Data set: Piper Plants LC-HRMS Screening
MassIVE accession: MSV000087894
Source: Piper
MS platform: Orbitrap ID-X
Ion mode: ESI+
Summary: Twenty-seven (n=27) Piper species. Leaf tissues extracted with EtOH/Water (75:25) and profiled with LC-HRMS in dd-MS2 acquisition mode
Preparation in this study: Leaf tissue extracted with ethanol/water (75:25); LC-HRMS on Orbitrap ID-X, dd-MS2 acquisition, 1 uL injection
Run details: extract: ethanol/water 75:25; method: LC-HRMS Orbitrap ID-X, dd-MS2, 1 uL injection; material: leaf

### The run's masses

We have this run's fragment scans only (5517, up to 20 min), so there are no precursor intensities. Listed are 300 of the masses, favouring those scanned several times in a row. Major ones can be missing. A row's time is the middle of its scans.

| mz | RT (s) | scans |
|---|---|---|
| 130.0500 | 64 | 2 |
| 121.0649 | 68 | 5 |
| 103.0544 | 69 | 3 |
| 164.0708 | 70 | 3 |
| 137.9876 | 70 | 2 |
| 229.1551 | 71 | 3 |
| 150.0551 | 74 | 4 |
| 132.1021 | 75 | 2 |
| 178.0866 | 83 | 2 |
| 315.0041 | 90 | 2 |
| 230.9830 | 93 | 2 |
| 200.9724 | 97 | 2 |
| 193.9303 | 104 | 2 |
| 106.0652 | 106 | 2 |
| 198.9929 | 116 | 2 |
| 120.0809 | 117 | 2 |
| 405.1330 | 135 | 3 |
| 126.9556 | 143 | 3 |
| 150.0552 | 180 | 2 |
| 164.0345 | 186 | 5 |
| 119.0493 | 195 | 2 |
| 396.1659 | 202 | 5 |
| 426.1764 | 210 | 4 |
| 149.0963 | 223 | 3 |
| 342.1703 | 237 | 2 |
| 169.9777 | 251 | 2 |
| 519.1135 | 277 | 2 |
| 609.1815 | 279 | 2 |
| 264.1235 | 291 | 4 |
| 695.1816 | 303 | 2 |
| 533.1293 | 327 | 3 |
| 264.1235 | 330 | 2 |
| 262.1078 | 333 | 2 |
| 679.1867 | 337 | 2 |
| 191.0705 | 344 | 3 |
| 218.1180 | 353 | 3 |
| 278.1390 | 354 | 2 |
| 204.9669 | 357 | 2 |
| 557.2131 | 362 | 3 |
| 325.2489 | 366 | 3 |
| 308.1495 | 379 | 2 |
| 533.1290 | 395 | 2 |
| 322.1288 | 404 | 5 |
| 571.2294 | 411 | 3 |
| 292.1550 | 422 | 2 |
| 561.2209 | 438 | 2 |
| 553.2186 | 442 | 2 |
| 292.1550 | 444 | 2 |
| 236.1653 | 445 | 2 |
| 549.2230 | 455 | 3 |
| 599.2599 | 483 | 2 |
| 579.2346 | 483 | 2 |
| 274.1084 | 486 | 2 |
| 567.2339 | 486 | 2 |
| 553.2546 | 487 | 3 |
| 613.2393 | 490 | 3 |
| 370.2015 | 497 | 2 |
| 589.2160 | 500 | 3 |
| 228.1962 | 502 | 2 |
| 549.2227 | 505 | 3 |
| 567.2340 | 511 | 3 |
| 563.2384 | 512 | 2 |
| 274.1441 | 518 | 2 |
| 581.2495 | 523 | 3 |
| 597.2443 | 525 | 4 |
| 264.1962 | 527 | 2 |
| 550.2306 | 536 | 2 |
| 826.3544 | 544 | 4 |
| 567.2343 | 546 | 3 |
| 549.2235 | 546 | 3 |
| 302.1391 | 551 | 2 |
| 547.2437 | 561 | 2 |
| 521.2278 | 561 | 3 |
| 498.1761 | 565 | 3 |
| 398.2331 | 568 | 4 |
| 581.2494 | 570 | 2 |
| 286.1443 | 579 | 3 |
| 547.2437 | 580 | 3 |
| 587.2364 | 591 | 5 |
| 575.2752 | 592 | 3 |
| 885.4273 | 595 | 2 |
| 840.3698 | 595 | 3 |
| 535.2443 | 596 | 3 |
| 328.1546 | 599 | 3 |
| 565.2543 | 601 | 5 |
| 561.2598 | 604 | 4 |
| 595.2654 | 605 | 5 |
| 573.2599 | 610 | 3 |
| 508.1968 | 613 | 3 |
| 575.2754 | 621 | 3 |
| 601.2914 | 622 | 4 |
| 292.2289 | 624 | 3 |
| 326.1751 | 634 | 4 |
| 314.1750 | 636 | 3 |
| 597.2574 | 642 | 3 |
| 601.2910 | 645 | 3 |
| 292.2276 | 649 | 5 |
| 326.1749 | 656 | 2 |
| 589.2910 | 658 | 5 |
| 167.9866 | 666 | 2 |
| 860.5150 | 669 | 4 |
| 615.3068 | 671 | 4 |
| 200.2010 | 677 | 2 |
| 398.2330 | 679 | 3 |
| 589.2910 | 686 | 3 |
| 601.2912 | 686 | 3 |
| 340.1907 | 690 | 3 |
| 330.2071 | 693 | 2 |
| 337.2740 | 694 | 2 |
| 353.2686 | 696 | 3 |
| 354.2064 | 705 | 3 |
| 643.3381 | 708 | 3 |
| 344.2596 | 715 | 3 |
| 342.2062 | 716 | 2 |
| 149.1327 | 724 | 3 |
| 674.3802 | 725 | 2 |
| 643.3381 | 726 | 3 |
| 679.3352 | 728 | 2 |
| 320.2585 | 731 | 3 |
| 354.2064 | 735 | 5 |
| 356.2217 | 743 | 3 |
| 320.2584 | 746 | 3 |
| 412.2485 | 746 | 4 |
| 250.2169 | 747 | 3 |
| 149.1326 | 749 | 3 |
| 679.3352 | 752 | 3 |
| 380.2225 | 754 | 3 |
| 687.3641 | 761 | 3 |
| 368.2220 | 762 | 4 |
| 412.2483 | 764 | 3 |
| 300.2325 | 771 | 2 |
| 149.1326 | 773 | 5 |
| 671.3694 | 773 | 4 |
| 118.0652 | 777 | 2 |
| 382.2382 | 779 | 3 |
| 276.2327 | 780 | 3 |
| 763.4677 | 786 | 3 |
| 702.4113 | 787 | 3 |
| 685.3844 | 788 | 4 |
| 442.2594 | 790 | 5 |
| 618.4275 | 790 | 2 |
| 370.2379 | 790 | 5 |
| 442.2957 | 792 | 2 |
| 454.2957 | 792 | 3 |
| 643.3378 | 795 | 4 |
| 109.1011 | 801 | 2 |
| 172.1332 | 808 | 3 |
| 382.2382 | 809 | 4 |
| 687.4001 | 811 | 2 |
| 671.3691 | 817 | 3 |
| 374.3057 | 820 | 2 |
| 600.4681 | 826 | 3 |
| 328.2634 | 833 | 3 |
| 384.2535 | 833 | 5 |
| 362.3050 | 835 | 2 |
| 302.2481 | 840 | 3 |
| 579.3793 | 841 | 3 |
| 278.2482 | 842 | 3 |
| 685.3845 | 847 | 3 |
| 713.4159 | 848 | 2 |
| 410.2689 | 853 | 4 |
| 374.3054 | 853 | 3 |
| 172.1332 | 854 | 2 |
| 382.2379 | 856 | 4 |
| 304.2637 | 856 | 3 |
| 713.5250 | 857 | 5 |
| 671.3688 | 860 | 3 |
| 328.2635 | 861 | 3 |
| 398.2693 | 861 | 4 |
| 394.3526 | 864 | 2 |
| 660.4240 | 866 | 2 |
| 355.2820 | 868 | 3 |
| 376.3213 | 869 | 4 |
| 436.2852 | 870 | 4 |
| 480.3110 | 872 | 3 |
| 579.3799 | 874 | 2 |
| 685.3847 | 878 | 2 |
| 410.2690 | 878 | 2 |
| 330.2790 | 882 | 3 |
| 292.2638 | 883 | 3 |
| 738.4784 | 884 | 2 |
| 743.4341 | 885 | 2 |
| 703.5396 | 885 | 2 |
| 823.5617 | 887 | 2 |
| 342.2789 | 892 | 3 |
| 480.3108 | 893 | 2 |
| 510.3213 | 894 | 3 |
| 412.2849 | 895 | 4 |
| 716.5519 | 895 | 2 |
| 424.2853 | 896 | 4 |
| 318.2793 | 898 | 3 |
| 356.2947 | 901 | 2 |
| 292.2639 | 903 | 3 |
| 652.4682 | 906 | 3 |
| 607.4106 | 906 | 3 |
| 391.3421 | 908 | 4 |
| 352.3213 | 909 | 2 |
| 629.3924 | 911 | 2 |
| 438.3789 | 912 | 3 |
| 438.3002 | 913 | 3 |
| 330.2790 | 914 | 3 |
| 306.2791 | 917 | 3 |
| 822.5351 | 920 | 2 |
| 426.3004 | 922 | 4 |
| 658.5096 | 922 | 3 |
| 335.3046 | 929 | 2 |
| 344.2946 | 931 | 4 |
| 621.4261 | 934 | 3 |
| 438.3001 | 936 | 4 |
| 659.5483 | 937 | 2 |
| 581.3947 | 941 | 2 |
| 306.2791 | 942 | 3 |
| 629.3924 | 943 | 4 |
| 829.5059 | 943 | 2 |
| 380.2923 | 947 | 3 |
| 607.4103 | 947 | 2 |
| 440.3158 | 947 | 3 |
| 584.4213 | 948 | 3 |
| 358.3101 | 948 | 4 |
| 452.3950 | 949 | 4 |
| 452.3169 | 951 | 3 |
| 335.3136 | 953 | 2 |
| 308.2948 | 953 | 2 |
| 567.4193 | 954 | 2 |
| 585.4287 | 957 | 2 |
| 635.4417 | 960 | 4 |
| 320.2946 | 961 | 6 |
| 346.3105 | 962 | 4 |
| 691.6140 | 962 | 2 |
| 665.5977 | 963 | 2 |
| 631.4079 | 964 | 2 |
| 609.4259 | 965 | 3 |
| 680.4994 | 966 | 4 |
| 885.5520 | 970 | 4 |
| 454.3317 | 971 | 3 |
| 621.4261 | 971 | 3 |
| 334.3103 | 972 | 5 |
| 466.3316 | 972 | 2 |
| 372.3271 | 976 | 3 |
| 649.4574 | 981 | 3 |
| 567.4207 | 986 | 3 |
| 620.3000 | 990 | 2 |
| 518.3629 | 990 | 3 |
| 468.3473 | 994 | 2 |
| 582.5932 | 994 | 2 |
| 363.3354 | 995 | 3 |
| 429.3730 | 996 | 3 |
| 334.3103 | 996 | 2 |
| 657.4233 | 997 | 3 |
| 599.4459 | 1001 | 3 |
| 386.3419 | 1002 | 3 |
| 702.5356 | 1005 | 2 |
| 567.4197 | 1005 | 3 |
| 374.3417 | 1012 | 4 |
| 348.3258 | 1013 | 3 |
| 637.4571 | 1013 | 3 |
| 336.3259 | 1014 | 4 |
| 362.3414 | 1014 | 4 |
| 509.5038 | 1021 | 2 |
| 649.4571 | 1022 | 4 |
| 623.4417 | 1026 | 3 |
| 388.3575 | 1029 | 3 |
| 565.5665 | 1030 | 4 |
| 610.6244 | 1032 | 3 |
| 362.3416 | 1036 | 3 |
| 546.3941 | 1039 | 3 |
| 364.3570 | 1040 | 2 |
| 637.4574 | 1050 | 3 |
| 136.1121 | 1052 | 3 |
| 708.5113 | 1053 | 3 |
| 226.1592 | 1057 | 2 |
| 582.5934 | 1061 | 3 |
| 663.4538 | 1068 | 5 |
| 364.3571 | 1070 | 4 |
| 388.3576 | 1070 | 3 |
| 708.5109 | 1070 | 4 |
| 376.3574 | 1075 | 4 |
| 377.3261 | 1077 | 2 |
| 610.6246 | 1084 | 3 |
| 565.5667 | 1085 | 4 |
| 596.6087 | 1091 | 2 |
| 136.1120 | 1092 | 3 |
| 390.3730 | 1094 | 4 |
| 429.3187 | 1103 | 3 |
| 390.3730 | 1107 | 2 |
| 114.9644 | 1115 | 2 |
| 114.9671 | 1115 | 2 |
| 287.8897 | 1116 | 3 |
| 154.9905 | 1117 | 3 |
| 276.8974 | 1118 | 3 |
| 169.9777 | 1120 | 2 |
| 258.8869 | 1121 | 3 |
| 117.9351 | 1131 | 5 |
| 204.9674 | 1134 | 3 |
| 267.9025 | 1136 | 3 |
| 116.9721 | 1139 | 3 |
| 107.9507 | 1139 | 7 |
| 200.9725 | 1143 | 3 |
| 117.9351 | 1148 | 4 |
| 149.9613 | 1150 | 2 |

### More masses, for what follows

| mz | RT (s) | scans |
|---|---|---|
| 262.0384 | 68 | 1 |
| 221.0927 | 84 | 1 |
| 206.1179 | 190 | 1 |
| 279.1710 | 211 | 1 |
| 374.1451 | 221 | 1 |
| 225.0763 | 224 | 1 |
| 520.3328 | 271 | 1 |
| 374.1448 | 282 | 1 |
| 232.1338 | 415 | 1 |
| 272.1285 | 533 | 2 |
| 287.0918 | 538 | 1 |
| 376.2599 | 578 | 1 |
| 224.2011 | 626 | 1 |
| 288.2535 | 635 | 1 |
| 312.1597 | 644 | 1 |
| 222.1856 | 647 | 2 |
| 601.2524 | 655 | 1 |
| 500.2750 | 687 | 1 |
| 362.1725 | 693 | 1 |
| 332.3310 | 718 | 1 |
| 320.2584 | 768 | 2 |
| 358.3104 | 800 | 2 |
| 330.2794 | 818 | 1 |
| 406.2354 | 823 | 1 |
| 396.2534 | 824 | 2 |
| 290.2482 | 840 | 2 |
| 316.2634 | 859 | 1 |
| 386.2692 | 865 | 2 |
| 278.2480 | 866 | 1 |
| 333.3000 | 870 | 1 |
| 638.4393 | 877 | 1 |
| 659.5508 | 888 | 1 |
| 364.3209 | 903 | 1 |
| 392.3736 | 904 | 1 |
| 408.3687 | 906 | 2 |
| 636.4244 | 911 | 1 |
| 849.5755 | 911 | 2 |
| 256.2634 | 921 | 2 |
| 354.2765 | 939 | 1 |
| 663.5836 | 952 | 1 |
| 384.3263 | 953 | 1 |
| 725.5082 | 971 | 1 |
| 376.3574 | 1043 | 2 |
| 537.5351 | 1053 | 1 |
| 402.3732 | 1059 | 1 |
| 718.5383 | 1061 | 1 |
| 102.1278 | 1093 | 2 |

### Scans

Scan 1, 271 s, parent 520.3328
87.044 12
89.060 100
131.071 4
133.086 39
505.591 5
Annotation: [M+NH4]+ of C22H46O12: undecaethylene glycol, OCCOCCOCCOCCOCCOCCOCCOCCOCCOCCOCCO.
Chance of each structure for C22H46O12 [M+NH4]+: undecaethylene glycol, OCCOCCOCCOCCOCCOCCOCCOCCOCCOCCOCCO 0.95; none of these 0.05
Peaks: 87.044 = C4H7O2+; 89.060 = C4H9O2+; 131.071 = C6H11O3+; 133.086 = C6H13O3+

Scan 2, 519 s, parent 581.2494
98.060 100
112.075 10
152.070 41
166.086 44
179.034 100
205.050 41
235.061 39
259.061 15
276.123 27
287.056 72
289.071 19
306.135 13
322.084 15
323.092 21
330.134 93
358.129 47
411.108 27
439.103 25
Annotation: Tentatively COc1cc2c(cc1C1C(C(=O)N3CCCC3)C(c3cc4c(c(OC)c3OC)OCO4)C1C(=O)N1CCCC1)OCO2 or a related isomer (C31H36N2O9, [M+H]+). Likely class: Benzodioxoles.
Chance of each structure for C31H36N2O9 [M+H]+: COc1cc2c(cc1C1C(C(=O)N3CCCC3)C(c3cc4c(c(OC)c3OC)OCO4)C1C(=O)N1CCCC1)OCO2 0.39; none of these 0.61
Peaks: 98.060 = C5H8NO+; 112.075 = C6H10NO+; 152.070 = C8H10NO2+; 166.086 = C9H12NO2+; 179.034 = C9H7O4+; 205.050 = C11H9O4+; 235.061 = C12H11O5+; 259.061 = C14H11O5+; 276.123 = C15H18NO4+; 287.056 = C15H11O6+; 289.071 = C15H13O6+; 306.135 = C19H18N2O2+•; 322.084 = C19H14O5+•; 323.092 = C19H15O5+; 330.134 = C18H20NO5+; 358.129 = C19H20NO6+; 411.108 = C22H19O8+; 439.103 = C23H19O9+

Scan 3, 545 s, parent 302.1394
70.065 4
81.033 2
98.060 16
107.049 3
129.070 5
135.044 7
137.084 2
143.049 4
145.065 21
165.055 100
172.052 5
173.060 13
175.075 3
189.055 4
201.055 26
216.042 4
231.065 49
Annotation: Tentatively COc1cc2c(cc1C=CC=CC(=O)N1CCCC1)OCO2 or a related isomer (C17H19NO4, [M+H]+).
Chance of each structure for C17H19NO4 [M+H]+: COc1cc2c(cc1C=CC=CC(=O)N1CCCC1)OCO2 0.36; none of these 0.64
Peaks: 70.065 = C4H8N+; 98.060 = C5H8NO+; 129.070 = C10H9+; 135.044 = C8H7O2+; 145.065 = C10H9O+; 165.055 = C9H9O3+; 173.060 = C11H9O2+; 189.055 = C11H9O3+; 201.055 = C12H9O3+; 231.065 = C13H11O4+ (loss of C4H9N)

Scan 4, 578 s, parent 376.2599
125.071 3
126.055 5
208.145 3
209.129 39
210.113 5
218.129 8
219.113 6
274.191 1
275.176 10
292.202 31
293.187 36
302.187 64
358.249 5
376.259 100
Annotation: [M+H]+ of C21H33N3O3; best candidate, uncertain: CC(C)(C)C(=O)Nc1cc(NC(=O)C(C)(C)C)cc(NC(=O)C(C)(C)C)c1.
Chance of each structure for C21H33N3O3 [M+H]+: CC(C)(C)C(=O)Nc1cc(NC(=O)C(C)(C)C)cc(NC(=O)C(C)(C)C)c1 0.70; none of these 0.30
Peaks: 125.071 = C6H9N2O+; 126.055 = C6H8NO2+; 208.145 = C11H18N3O+; 209.129 = C11H17N2O2+; 210.113 = C11H16NO3+; 218.129 = C12H16N3O+; 219.113 = C12H15N2O2+; 275.176 = C16H23N2O2+; 292.202 = C16H26N3O2+ (loss of C5H8O); 293.187 = C16H25N2O3+ (loss of C5H9N); 302.187 = C17H24N3O2+ (loss of C4H10O); 358.249 = C21H32N3O2+ (loss of H2O); 376.259 = C21H34N3O3+ (precursor)

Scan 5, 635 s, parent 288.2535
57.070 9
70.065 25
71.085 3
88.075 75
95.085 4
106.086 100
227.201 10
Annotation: Neutral formula C16H33NO3 ([M+H]+); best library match Lauryl diethanolamide, SMILES CCCCCCCCCCCC(=O)N(CCO)CCO. Chain, branch and double-bond positions are not determined.
Peaks: 57.070 = C4H9+; 70.065 = C4H8N+; 71.085 = C5H11+; 88.075 = C4H10NO+; 95.085 = C7H11+; 106.086 = C4H12NO2+; 227.201 = C14H27O2+ (loss of C2H7NO)

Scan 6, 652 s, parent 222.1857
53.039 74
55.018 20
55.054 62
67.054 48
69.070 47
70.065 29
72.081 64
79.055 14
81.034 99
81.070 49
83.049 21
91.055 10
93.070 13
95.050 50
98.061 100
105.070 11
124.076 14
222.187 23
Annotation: Probably FA 10:2 amide of pyrrolidine, C14H23NO, as [M+H]+.
Peaks: 53.039 = C4H5+; 55.018 = C3H3O+; 55.054 = C4H7+; 67.054 = C5H7+; 69.070 = C5H9+; 70.065 = C4H8N+; 72.081 = C4H10N+; 79.055 = C6H7+; 81.034 = C5H5O+; 81.070 = C6H9+; 83.049 = C5H7O+; 91.055 = C7H7+; 93.070 = C7H9+; 95.050 = C6H7O+; 98.061 = C5H8NO+; 105.070 = C8H9+; 124.076 = C7H10NO+ (loss of C7H14); 222.187 = C14H24NO+ (precursor)

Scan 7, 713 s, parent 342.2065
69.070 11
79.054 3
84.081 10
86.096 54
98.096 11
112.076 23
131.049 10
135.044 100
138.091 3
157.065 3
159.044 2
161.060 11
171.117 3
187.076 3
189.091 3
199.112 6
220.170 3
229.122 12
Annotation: Putatively Pipernonaline (C21H27NO3, [M+H]+): O=C(C=CCCCCC=Cc1ccc2c(c1)OCO2)N1CCCCC1.
Peaks: 69.070 = C5H9+; 79.054 = C6H7+; 84.081 = C5H10N+ tetrahydropyridinium (piperidine type); 86.096 = C5H12N+; 98.096 = C6H12N+; 112.076 = C6H10NO+; 131.049 = C9H7O+; 135.044 = C8H7O2+; 138.091 = C8H12NO+; 157.065 = C11H9O+; 159.044 = C10H7O2+; 161.060 = C10H9O2+; 171.117 = C13H15+; 187.076 = C12H11O2+; 189.091 = C12H13O2+; 199.112 = C14H15O+; 220.170 = C14H22NO+; 229.122 = C15H17O2+

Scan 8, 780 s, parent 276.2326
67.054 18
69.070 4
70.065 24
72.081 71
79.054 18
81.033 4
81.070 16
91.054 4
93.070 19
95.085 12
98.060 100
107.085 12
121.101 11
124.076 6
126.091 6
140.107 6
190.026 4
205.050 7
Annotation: Tentatively the lipid FA 14:3 amide of pyrrolidine (C18H29NO, [M+H]+).
Peaks: 67.054 = C5H7+; 69.070 = C5H9+; 70.065 = C4H8N+; 72.081 = C4H10N+; 79.054 = C6H7+; 81.070 = C6H9+; 91.054 = C7H7+; 93.070 = C7H9+; 95.085 = C7H11+; 98.060 = C5H8NO+; 107.085 = C8H11+; 121.101 = C9H13+; 124.076 = C7H10NO+; 126.091 = C7H12NO+; 140.107 = C8H14NO+

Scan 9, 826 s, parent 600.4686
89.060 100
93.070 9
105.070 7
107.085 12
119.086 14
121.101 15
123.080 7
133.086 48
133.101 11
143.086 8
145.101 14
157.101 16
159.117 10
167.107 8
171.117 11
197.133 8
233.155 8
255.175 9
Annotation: Likely Polidocanol, CCCCCCCCCCCCOCCOCCOCCOCCOCCOCCOCCOCCOCCO or a close isomer (C30H62O10, [M+NH4]+). This scan alone may not settle the call.
Peaks: 89.060 = C4H9O2+; 93.070 = C7H9+; 105.070 = C8H9+; 107.085 = C8H11+; 119.086 = C9H11+; 121.101 = C9H13+; 123.080 = C8H11O+; 133.086 = C6H13O3+; 133.101 = C10H13+; 143.086 = C11H11+; 145.101 = C11H13+; 157.101 = C12H13+; 159.117 = C12H15+; 167.107 = C10H15O2+; 171.117 = C13H15+; 197.133 = C15H17+; 255.175 = C18H23O+

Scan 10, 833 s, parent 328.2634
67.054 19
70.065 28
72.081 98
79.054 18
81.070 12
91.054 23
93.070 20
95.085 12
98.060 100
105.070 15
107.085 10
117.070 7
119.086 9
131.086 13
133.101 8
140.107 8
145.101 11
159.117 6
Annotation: Tentatively the lipid FA 18:5 amide of pyrrolidine (C22H33NO, [M+H]+).
Peaks: 67.054 = C5H7+; 70.065 = C4H8N+; 72.081 = C4H10N+; 79.054 = C6H7+; 81.070 = C6H9+; 91.054 = C7H7+; 93.070 = C7H9+; 95.085 = C7H11+; 98.060 = C5H8NO+; 105.070 = C8H9+; 107.085 = C8H11+; 117.070 = C9H9+; 119.086 = C9H11+; 131.086 = C10H11+; 133.101 = C10H13+; 140.107 = C8H14NO+; 145.101 = C11H13+; 159.117 = C12H15+

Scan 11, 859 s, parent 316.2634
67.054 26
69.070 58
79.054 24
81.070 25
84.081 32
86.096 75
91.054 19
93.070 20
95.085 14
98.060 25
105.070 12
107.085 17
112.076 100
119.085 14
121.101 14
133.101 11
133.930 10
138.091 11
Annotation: Tentatively the lipid FA 16:4 amide of piperidine (C21H33NO, [M+H]+).
Peaks: 67.054 = C5H7+; 69.070 = C5H9+; 79.054 = C6H7+; 81.070 = C6H9+; 84.081 = C5H10N+; 86.096 = C5H12N+; 91.054 = C7H7+; 93.070 = C7H9+; 95.085 = C7H11+; 98.060 = C5H8NO+; 105.070 = C8H9+; 107.085 = C8H11+; 112.076 = C6H10NO+; 119.085 = C9H11+; 121.101 = C9H13+; 133.101 = C10H13+; 138.091 = C8H12NO+

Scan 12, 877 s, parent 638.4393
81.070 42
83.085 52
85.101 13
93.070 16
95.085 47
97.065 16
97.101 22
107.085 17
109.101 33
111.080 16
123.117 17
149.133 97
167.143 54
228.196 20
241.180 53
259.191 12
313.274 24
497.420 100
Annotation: Tentatively the lipid PE 27:0;O (C32H64NO9P, [M+H]+).
Peaks: 81.070 = C6H9+; 83.085 = C6H11+; 85.101 = C6H13+; 93.070 = C7H9+; 95.085 = C7H11+; 97.065 = C6H9O+; 97.101 = C7H13+; 107.085 = C8H11+; 109.101 = C8H13+; 111.080 = C7H11O+; 123.117 = C9H15+; 149.133 = C11H17+; 167.143 = C11H19O+; 228.196 = C13H26NO2+; 241.180 = C14H25O3+; 259.191 = C14H27O4+; 313.274 = C19H37O3+; 497.420 = C30H57O5+

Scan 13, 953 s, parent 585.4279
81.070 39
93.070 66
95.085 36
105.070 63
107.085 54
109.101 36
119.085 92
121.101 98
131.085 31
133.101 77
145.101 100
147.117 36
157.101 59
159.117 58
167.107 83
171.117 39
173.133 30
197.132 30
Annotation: Tentative: Antheraxanthin (C40H56O3, [M+H]+), CC(C=CC=C(C)C=CC1=C(C)CC(O)CC1(C)C)=CC=CC=C(C)C=CC=C(C)C=CC12OC1(C)CC(O)CC2(C)C, or a close isomer.
Peaks: 93.070 = C7H9+; 95.085 = C7H11+; 105.070 = C8H9+; 107.085 = C8H11+; 109.101 = C8H13+; 119.085 = C9H11+; 121.101 = C9H13+; 131.085 = C10H11+; 133.101 = C10H13+; 145.101 = C11H13+; 147.117 = C11H15+; 157.101 = C12H13+; 159.117 = C12H15+; 171.117 = C13H15+; 173.133 = C13H17+; 197.132 = C15H17+

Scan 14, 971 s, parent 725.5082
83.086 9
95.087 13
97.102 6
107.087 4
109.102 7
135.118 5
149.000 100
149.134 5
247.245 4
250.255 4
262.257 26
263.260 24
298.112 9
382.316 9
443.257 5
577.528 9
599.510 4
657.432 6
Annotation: Tentatively 1-palmitoyl-2-oleoyl-glycero-3-phosphoethanol, CCCCCCCCC=CCCCCCCCC(=O)OC(COC(=O)CCCCCCCCCCCCCCC)COP(=O)(O)OCC or a related isomer (C39H75O8P, [M+Na]+).
Chance of each structure for C39H75O8P [M+Na]+: 1-palmitoyl-2-oleoyl-glycero-3-phosphoethanol, CCCCCCCCC=CCCCCCCCC(=O)OC(COC(=O)CCCCCCCCCCCCCCC)COP(=O)(O)OCC 0.16; CCCCCCCCC=CCCCCCCCC(=O)OCC(COP(=O)(O)OCC)OC(=O)CCCCCCCCCCCCCCC 0.05; none of these 0.79
Peaks: 83.086 = C6H11+

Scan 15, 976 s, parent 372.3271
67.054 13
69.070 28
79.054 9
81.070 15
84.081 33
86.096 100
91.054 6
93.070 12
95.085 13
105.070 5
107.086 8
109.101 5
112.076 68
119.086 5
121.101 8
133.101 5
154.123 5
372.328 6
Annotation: Tentatively the lipid FA 20:4 amide of piperidine (C25H41NO, [M+H]+).
Peaks: 67.054 = C5H7+; 69.070 = C5H9+; 79.054 = C6H7+; 81.070 = C6H9+; 84.081 = C5H10N+; 86.096 = C5H12N+; 91.054 = C7H7+; 93.070 = C7H9+; 95.085 = C7H11+; 105.070 = C8H9+; 107.086 = C8H11+; 109.101 = C8H13+; 112.076 = C6H10NO+; 119.086 = C9H11+; 121.101 = C9H13+; 133.101 = C10H13+; 154.123 = C9H16NO+; 372.328 = C25H42NO+ (precursor)

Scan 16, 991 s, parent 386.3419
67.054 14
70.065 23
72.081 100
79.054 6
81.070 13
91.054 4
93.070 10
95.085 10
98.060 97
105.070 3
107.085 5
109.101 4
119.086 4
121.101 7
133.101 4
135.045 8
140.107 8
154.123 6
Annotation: Tentatively the lipid FA 22:4 amide of pyrrolidine (C26H43NO, [M+H]+).
Peaks: 67.054 = C5H7+; 70.065 = C4H8N+; 72.081 = C4H10N+; 79.054 = C6H7+; 81.070 = C6H9+; 93.070 = C7H9+; 95.085 = C7H11+; 98.060 = C5H8NO+; 107.085 = C8H11+; 109.101 = C8H13+; 121.101 = C9H13+; 140.107 = C8H14NO+; 154.123 = C9H16NO+

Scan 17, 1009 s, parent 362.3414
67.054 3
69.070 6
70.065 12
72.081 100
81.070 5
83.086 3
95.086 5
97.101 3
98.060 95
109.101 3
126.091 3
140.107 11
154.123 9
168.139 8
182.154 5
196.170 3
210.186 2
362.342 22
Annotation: Tentatively the lipid FA 20:2 amide of pyrrolidine (C24H43NO, [M+H]+).
Peaks: 69.070 = C5H9+; 70.065 = C4H8N+; 72.081 = C4H10N+; 81.070 = C6H9+; 95.086 = C7H11+; 98.060 = C5H8NO+; 140.107 = C8H14NO+; 154.123 = C9H16NO+; 168.139 = C10H18NO+; 182.154 = C11H20NO+; 362.342 = C24H44NO+ (precursor)

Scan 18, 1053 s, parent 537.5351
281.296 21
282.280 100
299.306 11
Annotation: Likely N-[2-(hexadecanoylamino)ethyl]hexadecanamide, CCCCCCCCCCCCCCCC(=O)NCCNC(=O)CCCCCCCCCCCCCCC or a close isomer (C34H68N2O2, [M+H]+).
Peaks: 281.296 = C18H37N2+; 282.280 = C18H36NO+; 299.306 = C18H39N2O+

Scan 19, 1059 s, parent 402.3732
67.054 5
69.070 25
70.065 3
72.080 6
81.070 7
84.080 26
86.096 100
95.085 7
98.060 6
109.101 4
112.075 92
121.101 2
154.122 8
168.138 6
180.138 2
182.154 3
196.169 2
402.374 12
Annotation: Tentatively the lipid FA 22:3 amide of piperidine (C27H47NO, [M+H]+).
Peaks: 67.054 = C5H7+; 69.070 = C5H9+; 72.080 = C4H10N+; 81.070 = C6H9+; 84.080 = C5H10N+; 86.096 = C5H12N+; 95.085 = C7H11+; 98.060 = C5H8NO+; 109.101 = C8H13+; 112.075 = C6H10NO+; 154.122 = C9H16NO+; 168.138 = C10H18NO+; 402.374 = C27H48NO+ (precursor)

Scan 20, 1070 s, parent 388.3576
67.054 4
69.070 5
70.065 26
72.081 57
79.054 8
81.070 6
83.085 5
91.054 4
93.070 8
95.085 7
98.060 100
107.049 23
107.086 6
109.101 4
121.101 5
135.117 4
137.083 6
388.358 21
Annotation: Tentatively the lipid FA 22:3 amide of pyrrolidine (C26H45NO, [M+H]+).
Peaks: 69.070 = C5H9+; 70.065 = C4H8N+; 72.081 = C4H10N+; 79.054 = C6H7+; 81.070 = C6H9+; 83.085 = C6H11+; 91.054 = C7H7+; 93.070 = C7H9+; 95.085 = C7H11+; 98.060 = C5H8NO+; 107.049 = C7H7O+; 107.086 = C8H11+; 121.101 = C9H13+; 388.358 = C26H46NO+ (precursor)

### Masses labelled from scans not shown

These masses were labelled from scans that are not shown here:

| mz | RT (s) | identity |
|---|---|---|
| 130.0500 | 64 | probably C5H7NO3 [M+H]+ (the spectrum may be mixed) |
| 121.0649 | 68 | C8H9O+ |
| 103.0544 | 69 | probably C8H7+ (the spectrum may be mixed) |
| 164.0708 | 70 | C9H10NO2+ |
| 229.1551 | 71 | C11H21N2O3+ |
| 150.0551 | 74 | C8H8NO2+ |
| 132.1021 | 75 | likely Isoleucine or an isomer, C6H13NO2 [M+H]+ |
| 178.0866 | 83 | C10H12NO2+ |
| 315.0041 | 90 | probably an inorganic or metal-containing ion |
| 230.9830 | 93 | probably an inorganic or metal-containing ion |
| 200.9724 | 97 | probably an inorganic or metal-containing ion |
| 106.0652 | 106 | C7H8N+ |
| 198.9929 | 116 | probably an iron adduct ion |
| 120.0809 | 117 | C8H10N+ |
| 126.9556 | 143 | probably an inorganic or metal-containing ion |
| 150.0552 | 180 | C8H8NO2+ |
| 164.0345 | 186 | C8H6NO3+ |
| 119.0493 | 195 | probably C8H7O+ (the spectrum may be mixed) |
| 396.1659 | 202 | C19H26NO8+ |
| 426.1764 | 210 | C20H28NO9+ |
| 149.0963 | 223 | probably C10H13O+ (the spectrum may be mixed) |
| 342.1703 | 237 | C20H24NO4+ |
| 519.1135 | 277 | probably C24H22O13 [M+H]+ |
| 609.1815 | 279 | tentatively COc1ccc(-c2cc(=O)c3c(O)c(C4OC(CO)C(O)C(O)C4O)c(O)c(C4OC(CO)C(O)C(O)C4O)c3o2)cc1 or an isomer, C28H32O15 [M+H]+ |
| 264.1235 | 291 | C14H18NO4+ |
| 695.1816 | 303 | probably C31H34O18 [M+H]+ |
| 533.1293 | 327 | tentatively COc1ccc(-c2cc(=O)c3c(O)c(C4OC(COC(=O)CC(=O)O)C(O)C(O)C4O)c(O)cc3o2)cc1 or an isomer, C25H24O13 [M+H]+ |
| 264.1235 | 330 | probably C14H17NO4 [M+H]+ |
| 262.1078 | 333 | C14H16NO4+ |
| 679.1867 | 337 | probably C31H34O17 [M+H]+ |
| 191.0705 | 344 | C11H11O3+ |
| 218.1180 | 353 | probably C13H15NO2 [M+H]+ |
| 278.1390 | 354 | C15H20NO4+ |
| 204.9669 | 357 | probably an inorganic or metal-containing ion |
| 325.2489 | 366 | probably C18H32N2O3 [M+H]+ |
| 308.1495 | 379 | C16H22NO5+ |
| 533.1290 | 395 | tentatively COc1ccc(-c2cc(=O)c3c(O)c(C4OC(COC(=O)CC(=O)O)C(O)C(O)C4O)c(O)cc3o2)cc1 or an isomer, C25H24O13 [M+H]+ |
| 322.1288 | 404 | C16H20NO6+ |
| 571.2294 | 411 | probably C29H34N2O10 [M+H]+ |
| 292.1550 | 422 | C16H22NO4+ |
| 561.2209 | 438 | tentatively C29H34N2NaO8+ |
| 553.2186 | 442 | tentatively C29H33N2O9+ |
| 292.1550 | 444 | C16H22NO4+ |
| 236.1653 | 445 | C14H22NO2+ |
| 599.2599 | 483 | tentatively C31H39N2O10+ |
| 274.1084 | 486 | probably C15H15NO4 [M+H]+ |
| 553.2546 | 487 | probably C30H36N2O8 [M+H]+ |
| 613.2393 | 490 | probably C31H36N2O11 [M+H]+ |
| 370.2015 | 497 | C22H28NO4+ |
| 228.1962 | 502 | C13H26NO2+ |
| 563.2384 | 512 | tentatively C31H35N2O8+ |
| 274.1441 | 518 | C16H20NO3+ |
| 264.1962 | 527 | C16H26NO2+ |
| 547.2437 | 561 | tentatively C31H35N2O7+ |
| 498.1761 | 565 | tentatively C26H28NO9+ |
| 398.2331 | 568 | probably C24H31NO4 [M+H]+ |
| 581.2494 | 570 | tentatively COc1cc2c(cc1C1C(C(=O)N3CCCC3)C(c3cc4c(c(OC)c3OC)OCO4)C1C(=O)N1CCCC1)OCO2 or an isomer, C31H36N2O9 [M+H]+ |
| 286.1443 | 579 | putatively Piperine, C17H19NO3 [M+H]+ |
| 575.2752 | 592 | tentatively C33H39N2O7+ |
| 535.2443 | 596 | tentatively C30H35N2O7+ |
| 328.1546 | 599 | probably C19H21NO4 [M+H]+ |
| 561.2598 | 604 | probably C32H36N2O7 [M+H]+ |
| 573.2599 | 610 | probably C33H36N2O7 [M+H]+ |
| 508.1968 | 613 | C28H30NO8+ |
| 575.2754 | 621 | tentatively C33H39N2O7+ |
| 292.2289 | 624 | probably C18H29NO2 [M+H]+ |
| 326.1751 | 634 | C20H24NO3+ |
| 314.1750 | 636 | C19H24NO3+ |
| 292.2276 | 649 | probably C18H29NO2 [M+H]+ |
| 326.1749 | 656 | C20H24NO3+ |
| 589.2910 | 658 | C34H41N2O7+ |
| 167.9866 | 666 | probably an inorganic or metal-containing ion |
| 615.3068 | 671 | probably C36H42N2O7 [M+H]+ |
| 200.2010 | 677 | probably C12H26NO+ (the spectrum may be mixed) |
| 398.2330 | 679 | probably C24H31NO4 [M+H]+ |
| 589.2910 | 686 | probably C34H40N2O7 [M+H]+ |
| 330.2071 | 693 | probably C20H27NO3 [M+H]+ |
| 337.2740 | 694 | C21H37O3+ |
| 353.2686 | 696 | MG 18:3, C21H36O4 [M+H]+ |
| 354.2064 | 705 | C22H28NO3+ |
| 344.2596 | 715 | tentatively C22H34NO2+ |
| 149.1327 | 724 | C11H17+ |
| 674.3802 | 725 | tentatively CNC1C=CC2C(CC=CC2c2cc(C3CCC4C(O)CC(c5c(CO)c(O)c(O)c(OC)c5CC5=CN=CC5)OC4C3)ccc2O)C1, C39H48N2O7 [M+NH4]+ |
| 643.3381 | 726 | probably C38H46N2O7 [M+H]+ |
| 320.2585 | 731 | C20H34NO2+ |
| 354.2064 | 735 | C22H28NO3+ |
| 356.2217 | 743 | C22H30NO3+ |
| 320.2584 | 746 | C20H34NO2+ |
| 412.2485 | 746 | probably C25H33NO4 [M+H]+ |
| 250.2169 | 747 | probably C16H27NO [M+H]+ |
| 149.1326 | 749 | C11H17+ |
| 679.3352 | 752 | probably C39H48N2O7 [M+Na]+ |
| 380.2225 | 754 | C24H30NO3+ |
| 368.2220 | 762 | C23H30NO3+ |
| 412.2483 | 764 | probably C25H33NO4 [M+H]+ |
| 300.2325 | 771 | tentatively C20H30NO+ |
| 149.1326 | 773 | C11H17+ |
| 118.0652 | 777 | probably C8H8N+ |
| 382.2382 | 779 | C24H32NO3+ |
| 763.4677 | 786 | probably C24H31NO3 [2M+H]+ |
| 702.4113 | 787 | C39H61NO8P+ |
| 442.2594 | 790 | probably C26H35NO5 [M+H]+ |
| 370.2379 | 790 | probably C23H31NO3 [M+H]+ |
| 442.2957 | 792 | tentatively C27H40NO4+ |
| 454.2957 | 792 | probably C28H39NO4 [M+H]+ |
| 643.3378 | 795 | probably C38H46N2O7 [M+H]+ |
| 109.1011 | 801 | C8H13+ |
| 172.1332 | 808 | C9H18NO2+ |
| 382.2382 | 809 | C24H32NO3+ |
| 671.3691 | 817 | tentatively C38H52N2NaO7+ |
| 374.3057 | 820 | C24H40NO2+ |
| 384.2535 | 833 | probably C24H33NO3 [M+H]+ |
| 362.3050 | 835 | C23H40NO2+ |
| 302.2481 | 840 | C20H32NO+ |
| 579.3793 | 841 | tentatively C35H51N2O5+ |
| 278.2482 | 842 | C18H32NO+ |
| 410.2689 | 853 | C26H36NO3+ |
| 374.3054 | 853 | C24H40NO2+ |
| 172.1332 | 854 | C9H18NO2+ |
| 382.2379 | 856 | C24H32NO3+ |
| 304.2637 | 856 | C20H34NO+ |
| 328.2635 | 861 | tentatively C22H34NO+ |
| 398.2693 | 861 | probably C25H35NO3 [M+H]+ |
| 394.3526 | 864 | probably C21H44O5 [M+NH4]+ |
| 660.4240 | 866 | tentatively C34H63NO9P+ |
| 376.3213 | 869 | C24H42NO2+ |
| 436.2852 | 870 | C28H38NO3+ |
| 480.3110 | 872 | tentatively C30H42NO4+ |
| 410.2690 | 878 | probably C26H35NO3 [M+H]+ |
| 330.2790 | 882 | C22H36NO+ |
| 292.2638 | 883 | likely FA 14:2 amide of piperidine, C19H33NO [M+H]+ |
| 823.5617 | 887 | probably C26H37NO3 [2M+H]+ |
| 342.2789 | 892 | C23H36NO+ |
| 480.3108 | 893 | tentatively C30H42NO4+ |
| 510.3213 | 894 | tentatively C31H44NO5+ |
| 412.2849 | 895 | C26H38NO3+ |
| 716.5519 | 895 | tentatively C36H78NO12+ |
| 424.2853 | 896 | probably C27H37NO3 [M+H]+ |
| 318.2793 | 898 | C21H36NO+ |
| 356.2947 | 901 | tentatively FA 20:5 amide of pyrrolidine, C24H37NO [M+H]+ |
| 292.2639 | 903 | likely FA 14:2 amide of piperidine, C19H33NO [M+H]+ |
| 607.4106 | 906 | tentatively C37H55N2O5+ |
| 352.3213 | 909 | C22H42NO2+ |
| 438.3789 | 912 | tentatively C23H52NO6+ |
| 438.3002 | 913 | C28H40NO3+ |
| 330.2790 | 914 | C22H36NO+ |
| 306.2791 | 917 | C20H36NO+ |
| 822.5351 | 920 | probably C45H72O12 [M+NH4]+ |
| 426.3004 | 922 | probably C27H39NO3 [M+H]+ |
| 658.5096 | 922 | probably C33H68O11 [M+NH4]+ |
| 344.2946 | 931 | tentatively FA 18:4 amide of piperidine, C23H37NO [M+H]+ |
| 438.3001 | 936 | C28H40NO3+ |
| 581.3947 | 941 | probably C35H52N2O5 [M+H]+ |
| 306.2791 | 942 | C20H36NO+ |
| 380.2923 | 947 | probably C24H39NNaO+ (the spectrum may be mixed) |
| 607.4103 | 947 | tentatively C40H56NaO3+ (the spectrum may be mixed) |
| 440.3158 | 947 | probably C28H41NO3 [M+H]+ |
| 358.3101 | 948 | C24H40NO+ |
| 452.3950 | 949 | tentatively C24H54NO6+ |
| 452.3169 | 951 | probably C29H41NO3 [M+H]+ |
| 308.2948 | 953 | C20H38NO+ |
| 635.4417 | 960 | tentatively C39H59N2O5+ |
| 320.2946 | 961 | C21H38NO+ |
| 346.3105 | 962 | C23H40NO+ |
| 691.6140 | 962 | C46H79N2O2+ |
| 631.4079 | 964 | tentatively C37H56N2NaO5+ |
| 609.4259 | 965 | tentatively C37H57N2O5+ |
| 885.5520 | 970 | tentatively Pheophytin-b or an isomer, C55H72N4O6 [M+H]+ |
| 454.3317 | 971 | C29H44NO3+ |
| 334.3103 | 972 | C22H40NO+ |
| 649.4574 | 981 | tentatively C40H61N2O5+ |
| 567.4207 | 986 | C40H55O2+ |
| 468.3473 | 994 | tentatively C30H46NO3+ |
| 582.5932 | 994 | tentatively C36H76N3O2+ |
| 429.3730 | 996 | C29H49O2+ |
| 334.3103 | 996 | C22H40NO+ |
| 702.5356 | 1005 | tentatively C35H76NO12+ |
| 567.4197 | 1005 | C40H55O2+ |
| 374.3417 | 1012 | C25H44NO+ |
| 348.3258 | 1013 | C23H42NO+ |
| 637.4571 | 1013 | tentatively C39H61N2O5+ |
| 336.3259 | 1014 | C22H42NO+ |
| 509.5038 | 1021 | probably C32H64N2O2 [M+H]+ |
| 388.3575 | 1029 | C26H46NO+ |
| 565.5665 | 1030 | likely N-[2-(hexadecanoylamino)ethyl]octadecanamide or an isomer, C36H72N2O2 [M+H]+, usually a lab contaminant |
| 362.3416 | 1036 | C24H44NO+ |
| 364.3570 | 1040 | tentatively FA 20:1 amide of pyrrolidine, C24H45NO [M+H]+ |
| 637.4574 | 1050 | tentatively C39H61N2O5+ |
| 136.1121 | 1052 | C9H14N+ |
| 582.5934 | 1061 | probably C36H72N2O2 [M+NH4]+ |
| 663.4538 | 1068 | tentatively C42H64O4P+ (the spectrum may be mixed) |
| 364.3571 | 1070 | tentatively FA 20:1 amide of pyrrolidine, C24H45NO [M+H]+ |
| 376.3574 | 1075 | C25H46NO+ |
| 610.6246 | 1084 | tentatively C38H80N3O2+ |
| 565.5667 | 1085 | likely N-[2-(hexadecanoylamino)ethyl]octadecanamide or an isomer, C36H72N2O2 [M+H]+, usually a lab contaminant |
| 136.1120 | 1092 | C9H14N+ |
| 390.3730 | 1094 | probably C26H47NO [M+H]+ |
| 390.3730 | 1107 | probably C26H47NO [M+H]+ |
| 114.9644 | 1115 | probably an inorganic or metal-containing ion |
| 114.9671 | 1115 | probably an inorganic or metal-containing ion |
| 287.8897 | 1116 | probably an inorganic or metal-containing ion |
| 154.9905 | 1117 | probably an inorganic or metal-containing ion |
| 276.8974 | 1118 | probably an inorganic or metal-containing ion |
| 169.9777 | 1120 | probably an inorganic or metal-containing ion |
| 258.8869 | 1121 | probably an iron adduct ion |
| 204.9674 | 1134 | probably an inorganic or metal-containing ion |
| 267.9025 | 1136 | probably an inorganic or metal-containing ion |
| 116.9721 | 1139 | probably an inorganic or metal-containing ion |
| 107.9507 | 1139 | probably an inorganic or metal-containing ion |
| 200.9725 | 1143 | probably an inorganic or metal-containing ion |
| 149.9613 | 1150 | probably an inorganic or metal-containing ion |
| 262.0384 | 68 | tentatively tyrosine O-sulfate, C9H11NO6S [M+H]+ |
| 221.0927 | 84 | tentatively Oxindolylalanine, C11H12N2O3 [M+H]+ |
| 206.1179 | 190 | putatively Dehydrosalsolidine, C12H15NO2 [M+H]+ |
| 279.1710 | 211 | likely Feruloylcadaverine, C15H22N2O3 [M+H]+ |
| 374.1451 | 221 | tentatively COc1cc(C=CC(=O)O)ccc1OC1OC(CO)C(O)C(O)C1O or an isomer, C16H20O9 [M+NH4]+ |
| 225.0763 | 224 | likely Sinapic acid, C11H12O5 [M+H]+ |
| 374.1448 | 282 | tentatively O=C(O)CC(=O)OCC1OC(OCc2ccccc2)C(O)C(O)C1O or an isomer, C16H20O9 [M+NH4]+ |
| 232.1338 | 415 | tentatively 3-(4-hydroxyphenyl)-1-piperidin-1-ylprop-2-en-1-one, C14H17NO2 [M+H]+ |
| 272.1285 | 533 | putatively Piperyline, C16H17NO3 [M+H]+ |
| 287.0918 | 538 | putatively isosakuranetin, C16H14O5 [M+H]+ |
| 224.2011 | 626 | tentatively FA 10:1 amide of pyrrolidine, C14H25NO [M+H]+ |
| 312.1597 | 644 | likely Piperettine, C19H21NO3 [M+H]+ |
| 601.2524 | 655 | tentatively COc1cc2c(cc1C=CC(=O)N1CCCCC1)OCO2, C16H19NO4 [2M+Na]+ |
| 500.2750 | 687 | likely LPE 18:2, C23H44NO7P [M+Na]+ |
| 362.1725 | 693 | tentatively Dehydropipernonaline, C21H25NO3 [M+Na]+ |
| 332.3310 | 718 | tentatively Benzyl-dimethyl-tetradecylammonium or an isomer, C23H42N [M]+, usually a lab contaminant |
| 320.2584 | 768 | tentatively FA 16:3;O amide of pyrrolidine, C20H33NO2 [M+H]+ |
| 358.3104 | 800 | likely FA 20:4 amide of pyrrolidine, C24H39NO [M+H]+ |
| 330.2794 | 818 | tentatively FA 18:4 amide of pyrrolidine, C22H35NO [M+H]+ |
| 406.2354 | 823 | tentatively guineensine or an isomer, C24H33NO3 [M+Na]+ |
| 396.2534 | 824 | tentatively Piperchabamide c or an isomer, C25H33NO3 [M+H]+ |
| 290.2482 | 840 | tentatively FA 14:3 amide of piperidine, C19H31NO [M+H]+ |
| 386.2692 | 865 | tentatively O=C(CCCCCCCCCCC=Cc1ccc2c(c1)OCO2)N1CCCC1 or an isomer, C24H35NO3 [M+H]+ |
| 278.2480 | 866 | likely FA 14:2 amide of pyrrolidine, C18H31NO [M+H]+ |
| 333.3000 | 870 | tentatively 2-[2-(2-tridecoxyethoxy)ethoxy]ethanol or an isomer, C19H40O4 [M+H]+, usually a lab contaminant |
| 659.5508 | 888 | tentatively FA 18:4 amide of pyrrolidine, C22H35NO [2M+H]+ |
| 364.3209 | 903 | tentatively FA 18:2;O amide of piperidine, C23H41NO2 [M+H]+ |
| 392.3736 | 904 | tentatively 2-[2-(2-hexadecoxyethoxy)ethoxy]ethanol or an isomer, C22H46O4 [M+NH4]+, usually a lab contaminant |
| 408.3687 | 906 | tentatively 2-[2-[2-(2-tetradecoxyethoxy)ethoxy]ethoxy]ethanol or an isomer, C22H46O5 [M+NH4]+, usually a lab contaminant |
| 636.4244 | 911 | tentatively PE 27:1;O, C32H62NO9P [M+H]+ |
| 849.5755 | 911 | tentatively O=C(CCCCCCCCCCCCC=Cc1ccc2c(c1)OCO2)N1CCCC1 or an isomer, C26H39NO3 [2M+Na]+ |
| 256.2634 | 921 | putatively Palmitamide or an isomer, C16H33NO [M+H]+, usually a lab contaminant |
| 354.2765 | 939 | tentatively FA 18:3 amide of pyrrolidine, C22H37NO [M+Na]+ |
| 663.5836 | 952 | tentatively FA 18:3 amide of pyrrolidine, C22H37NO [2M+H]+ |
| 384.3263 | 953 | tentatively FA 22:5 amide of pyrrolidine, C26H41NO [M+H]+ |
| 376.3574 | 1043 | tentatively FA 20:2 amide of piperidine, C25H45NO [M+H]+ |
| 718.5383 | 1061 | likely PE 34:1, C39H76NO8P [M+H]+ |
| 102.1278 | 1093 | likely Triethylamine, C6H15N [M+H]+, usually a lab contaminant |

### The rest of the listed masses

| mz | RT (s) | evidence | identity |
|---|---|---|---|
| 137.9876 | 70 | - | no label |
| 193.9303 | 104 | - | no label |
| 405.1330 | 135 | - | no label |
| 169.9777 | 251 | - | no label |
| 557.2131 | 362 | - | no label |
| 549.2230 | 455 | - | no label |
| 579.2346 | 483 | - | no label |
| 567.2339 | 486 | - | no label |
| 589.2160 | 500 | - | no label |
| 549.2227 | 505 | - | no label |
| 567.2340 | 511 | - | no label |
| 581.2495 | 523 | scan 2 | tentatively COc1cc2c(cc1C1C(C(=O)N3CCCC3)C(c3cc4c(c(OC)c3OC)OCO4)C1C(=O)N1CCCC1)OCO2 or an isomer, C31H36N2O9 [M+H]+ |
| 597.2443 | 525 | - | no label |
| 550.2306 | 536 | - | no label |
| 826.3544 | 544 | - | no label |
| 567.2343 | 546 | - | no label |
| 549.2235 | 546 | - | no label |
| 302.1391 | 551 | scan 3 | tentatively COc1cc2c(cc1C=CC=CC(=O)N1CCCC1)OCO2 or an isomer, C17H19NO4 [M+H]+ |
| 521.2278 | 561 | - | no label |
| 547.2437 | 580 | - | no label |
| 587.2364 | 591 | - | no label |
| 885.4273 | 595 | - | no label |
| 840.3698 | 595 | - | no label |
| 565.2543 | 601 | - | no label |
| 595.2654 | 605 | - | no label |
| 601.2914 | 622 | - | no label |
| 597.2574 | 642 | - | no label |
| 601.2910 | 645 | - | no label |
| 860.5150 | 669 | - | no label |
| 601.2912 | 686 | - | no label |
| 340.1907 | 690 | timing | probably [M+H]+ of the molecule that gives 362.1725 (tentatively Dehydropipernonaline) |
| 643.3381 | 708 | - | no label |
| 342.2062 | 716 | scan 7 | putatively Pipernonaline, C21H27NO3 [M+H]+ |
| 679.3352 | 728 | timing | probably [M+Na]+ of the molecule that gives 674.3802 (C39H48N2O7) |
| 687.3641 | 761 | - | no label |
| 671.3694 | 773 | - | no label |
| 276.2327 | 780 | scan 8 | tentatively FA 14:3 amide of pyrrolidine, C18H29NO [M+H]+ |
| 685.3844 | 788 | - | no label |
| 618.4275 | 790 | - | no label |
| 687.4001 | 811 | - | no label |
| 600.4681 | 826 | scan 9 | likely Polidocanol or an isomer, C30H62O10 [M+NH4]+, usually a lab contaminant |
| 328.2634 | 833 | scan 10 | tentatively FA 18:5 amide of pyrrolidine, C22H33NO [M+H]+ |
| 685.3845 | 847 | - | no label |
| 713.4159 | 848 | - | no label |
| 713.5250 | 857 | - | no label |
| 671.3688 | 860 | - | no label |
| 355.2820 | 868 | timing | probably [M+Na]+ of the molecule that gives 333.3000 (tentatively 2-[2-(2-tridecoxyethoxy)ethoxy]ethanol or an isomer), usually a lab contaminant |
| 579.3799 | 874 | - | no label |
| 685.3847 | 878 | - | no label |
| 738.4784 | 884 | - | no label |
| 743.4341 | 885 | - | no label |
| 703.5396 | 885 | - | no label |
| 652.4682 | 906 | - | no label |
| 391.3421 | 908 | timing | probably [M+H]+ of the molecule that gives 408.3687 (C22H46O5), usually a lab contaminant |
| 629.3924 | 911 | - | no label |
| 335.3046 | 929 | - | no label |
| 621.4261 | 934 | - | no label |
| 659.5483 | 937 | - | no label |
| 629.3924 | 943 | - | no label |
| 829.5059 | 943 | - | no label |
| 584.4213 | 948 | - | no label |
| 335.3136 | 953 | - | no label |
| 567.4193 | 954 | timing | probably [M+H-H2O]+ of the molecule that gives 585.4287 (tentatively Antheraxanthin or an isomer) |
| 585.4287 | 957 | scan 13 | tentatively Antheraxanthin or an isomer, C40H56O3 [M+H]+ |
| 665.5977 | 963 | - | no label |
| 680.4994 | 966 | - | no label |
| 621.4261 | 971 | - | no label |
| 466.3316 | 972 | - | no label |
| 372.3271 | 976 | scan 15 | tentatively FA 20:4 amide of piperidine, C25H41NO [M+H]+ |
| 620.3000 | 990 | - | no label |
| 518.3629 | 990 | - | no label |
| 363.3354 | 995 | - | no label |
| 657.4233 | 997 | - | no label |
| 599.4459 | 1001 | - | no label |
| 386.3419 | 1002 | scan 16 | tentatively FA 22:4 amide of pyrrolidine, C26H43NO [M+H]+ |
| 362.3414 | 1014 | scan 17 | tentatively FA 20:2 amide of pyrrolidine, C24H43NO [M+H]+ |
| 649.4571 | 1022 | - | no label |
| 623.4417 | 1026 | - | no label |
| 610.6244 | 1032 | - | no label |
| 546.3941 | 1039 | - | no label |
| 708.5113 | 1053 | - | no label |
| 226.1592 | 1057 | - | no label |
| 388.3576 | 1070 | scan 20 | tentatively FA 22:3 amide of pyrrolidine, C26H45NO [M+H]+ |
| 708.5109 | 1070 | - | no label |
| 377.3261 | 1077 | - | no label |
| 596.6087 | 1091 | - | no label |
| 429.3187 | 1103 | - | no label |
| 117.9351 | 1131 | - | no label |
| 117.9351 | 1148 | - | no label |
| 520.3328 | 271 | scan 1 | undecaethylene glycol, C22H46O12 [M+NH4]+, usually a lab contaminant |
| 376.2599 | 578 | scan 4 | tentatively CC(C)(C)C(=O)Nc1cc(NC(=O)C(C)(C)C)cc(NC(=O)C(C)(C)C)c1, C21H33N3O3 [M+H]+, usually a lab contaminant |
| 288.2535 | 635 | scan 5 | putatively Lauryl diethanolamide or an isomer, C16H33NO3 [M+H]+, usually a lab contaminant |
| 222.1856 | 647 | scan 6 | likely FA 10:2 amide of pyrrolidine, C14H23NO [M+H]+ |
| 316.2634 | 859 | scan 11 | tentatively FA 16:4 amide of piperidine, C21H33NO [M+H]+ |
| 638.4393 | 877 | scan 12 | tentatively PE 27:0;O, C32H64NO9P [M+H]+ |
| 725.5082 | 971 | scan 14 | tentatively 1-palmitoyl-2-oleoyl-glycero-3-phosphoethanol or an isomer, C39H75O8P [M+Na]+ |
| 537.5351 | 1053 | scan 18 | likely N-[2-(hexadecanoylamino)ethyl]hexadecanamide or an isomer, C34H68N2O2 [M+H]+, usually a lab contaminant |
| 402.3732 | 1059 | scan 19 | tentatively FA 22:3 amide of piperidine, C27H47NO [M+H]+ |

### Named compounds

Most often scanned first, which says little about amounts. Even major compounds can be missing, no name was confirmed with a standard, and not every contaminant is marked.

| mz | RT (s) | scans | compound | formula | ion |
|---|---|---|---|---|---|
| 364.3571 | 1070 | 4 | tentatively FA 20:1 amide of pyrrolidine | C24H45NO | [M+H]+ |
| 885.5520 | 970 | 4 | tentatively Pheophytin-b or an isomer | C55H72N4O6 | [M+H]+ |
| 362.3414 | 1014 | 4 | tentatively FA 20:2 amide of pyrrolidine | C24H43NO | [M+H]+ |
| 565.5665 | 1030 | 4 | likely N-[2-(hexadecanoylamino)ethyl]octadecanamide or an isomer, usually a lab contaminant | C36H72N2O2 | [M+H]+ |
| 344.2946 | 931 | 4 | tentatively FA 18:4 amide of piperidine | C23H37NO | [M+H]+ |
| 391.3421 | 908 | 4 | tentatively 2-[2-[2-(2-tetradecoxyethoxy)ethoxy]ethoxy]ethanol or an isomer, usually a lab contaminant | C22H46O5 | probably [M+H]+ |
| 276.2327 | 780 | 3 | tentatively FA 14:3 amide of pyrrolidine | C18H29NO | [M+H]+ |
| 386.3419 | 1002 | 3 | tentatively FA 22:4 amide of pyrrolidine | C26H43NO | [M+H]+ |
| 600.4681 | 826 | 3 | likely Polidocanol or an isomer, usually a lab contaminant | C30H62O10 | [M+NH4]+ |
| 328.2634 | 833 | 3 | tentatively FA 18:5 amide of pyrrolidine | C22H33NO | [M+H]+ |
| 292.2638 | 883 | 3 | likely FA 14:2 amide of piperidine | C19H33NO | [M+H]+ |
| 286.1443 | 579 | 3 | putatively Piperine | C17H19NO3 | [M+H]+ |
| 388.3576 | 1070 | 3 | tentatively FA 22:3 amide of pyrrolidine | C26H45NO | [M+H]+ |
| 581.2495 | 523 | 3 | tentatively COc1cc2c(cc1C1C(C(=O)N3CCCC3)C(c3cc4c(c(OC)c3OC)OCO4)C1C(=O)N1CCCC1)OCO2 or an isomer | C31H36N2O9 | [M+H]+ |
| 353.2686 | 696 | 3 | MG 18:3 | C21H36O4 | [M+H]+ |
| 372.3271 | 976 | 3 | tentatively FA 20:4 amide of piperidine | C25H41NO | [M+H]+ |
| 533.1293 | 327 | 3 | tentatively COc1ccc(-c2cc(=O)c3c(O)c(C4OC(COC(=O)CC(=O)O)C(O)C(O)C4O)c(O)cc3o2)cc1 or an isomer | C25H24O13 | [M+H]+ |
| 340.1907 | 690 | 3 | tentatively Dehydropipernonaline | C21H25NO3 | probably [M+H]+ |
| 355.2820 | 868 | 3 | tentatively 2-[2-(2-tridecoxyethoxy)ethoxy]ethanol or an isomer, usually a lab contaminant | C19H40O4 | probably [M+Na]+ |
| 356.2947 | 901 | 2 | tentatively FA 20:5 amide of pyrrolidine | C24H37NO | [M+H]+ |
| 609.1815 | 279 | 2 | tentatively COc1ccc(-c2cc(=O)c3c(O)c(C4OC(CO)C(O)C(O)C4O)c(O)c(C4OC(CO)C(O)C(O)C4O)c3o2)cc1 or an isomer | C28H32O15 | [M+H]+ |
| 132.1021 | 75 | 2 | likely Isoleucine or an isomer | C6H13NO2 | [M+H]+ |
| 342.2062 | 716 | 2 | putatively Pipernonaline | C21H27NO3 | [M+H]+ |
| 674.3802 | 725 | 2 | tentatively CNC1C=CC2C(CC=CC2c2cc(C3CCC4C(O)CC(c5c(CO)c(O)c(O)c(OC)c5CC5=CN=CC5)OC4C3)ccc2O)C1 | C39H48N2O7 | [M+NH4]+ |
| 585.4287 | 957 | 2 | tentatively Antheraxanthin or an isomer | C40H56O3 | [M+H]+ |
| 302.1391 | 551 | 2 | tentatively COc1cc2c(cc1C=CC=CC(=O)N1CCCC1)OCO2 or an isomer | C17H19NO4 | [M+H]+ |
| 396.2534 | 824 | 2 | tentatively Piperchabamide c or an isomer | C25H33NO3 | [M+H]+ |
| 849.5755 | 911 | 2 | tentatively O=C(CCCCCCCCCCCCC=Cc1ccc2c(c1)OCO2)N1CCCC1 or an isomer | C26H39NO3 | [2M+Na]+ |
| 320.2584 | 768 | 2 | tentatively FA 16:3;O amide of pyrrolidine | C20H33NO2 | [M+H]+ |
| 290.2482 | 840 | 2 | tentatively FA 14:3 amide of piperidine | C19H31NO | [M+H]+ |
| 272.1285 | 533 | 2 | putatively Piperyline | C16H17NO3 | [M+H]+ |
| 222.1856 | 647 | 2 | likely FA 10:2 amide of pyrrolidine | C14H23NO | [M+H]+ |
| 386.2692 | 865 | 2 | tentatively O=C(CCCCCCCCCCC=Cc1ccc2c(c1)OCO2)N1CCCC1 or an isomer | C24H35NO3 | [M+H]+ |
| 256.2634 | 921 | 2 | putatively Palmitamide or an isomer, usually a lab contaminant | C16H33NO | [M+H]+ |
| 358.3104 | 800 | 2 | likely FA 20:4 amide of pyrrolidine | C24H39NO | [M+H]+ |
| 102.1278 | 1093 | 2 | likely Triethylamine, usually a lab contaminant | C6H15N | [M+H]+ |
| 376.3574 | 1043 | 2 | tentatively FA 20:2 amide of piperidine | C25H45NO | [M+H]+ |
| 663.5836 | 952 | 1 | tentatively FA 18:3 amide of pyrrolidine | C22H37NO | [2M+H]+ |
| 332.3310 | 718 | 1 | tentatively Benzyl-dimethyl-tetradecylammonium or an isomer, usually a lab contaminant | C23H42N | [M]+ |
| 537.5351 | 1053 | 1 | likely N-[2-(hexadecanoylamino)ethyl]hexadecanamide or an isomer, usually a lab contaminant | C34H68N2O2 | [M+H]+ |
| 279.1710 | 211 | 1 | likely Feruloylcadaverine | C15H22N2O3 | [M+H]+ |
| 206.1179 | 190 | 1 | putatively Dehydrosalsolidine | C12H15NO2 | [M+H]+ |
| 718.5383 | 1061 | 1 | likely PE 34:1 | C39H76NO8P | [M+H]+ |
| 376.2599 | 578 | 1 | tentatively CC(C)(C)C(=O)Nc1cc(NC(=O)C(C)(C)C)cc(NC(=O)C(C)(C)C)c1, usually a lab contaminant | C21H33N3O3 | [M+H]+ |
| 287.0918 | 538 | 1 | putatively isosakuranetin | C16H14O5 | [M+H]+ |
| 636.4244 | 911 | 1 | tentatively PE 27:1;O | C32H62NO9P | [M+H]+ |
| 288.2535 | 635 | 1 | putatively Lauryl diethanolamide or an isomer, usually a lab contaminant | C16H33NO3 | [M+H]+ |
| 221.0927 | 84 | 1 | tentatively Oxindolylalanine | C11H12N2O3 | [M+H]+ |
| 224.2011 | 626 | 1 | tentatively FA 10:1 amide of pyrrolidine | C14H25NO | [M+H]+ |
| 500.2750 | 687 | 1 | likely LPE 18:2 | C23H44NO7P | [M+Na]+ |
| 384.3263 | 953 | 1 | tentatively FA 22:5 amide of pyrrolidine | C26H41NO | [M+H]+ |
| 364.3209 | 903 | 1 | tentatively FA 18:2;O amide of piperidine | C23H41NO2 | [M+H]+ |
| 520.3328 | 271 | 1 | undecaethylene glycol, usually a lab contaminant | C22H46O12 | [M+NH4]+ |
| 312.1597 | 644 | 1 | likely Piperettine | C19H21NO3 | [M+H]+ |
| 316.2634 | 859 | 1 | tentatively FA 16:4 amide of piperidine | C21H33NO | [M+H]+ |
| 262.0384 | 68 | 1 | tentatively tyrosine O-sulfate | C9H11NO6S | [M+H]+ |
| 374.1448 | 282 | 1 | tentatively O=C(O)CC(=O)OCC1OC(OCc2ccccc2)C(O)C(O)C1O or an isomer | C16H20O9 | [M+NH4]+ |
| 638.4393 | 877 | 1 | tentatively PE 27:0;O | C32H64NO9P | [M+H]+ |
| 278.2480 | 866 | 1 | likely FA 14:2 amide of pyrrolidine | C18H31NO | [M+H]+ |
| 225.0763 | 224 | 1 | likely Sinapic acid | C11H12O5 | [M+H]+ |
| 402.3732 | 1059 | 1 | tentatively FA 22:3 amide of piperidine | C27H47NO | [M+H]+ |
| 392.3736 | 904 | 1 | tentatively 2-[2-(2-hexadecoxyethoxy)ethoxy]ethanol or an isomer, usually a lab contaminant | C22H46O4 | [M+NH4]+ |
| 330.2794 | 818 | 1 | tentatively FA 18:4 amide of pyrrolidine | C22H35NO | [M+H]+ |
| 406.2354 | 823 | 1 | tentatively guineensine or an isomer | C24H33NO3 | [M+Na]+ |
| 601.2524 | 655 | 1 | tentatively COc1cc2c(cc1C=CC(=O)N1CCCCC1)OCO2 | C16H19NO4 | [2M+Na]+ |
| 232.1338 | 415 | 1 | tentatively 3-(4-hydroxyphenyl)-1-piperidin-1-ylprop-2-en-1-one | C14H17NO2 | [M+H]+ |
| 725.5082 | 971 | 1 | tentatively 1-palmitoyl-2-oleoyl-glycero-3-phosphoethanol or an isomer | C39H75O8P | [M+Na]+ |
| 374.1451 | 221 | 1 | tentatively COc1cc(C=CC(=O)O)ccc1OC1OC(CO)C(O)C(O)C1O or an isomer | C16H20O9 | [M+NH4]+ |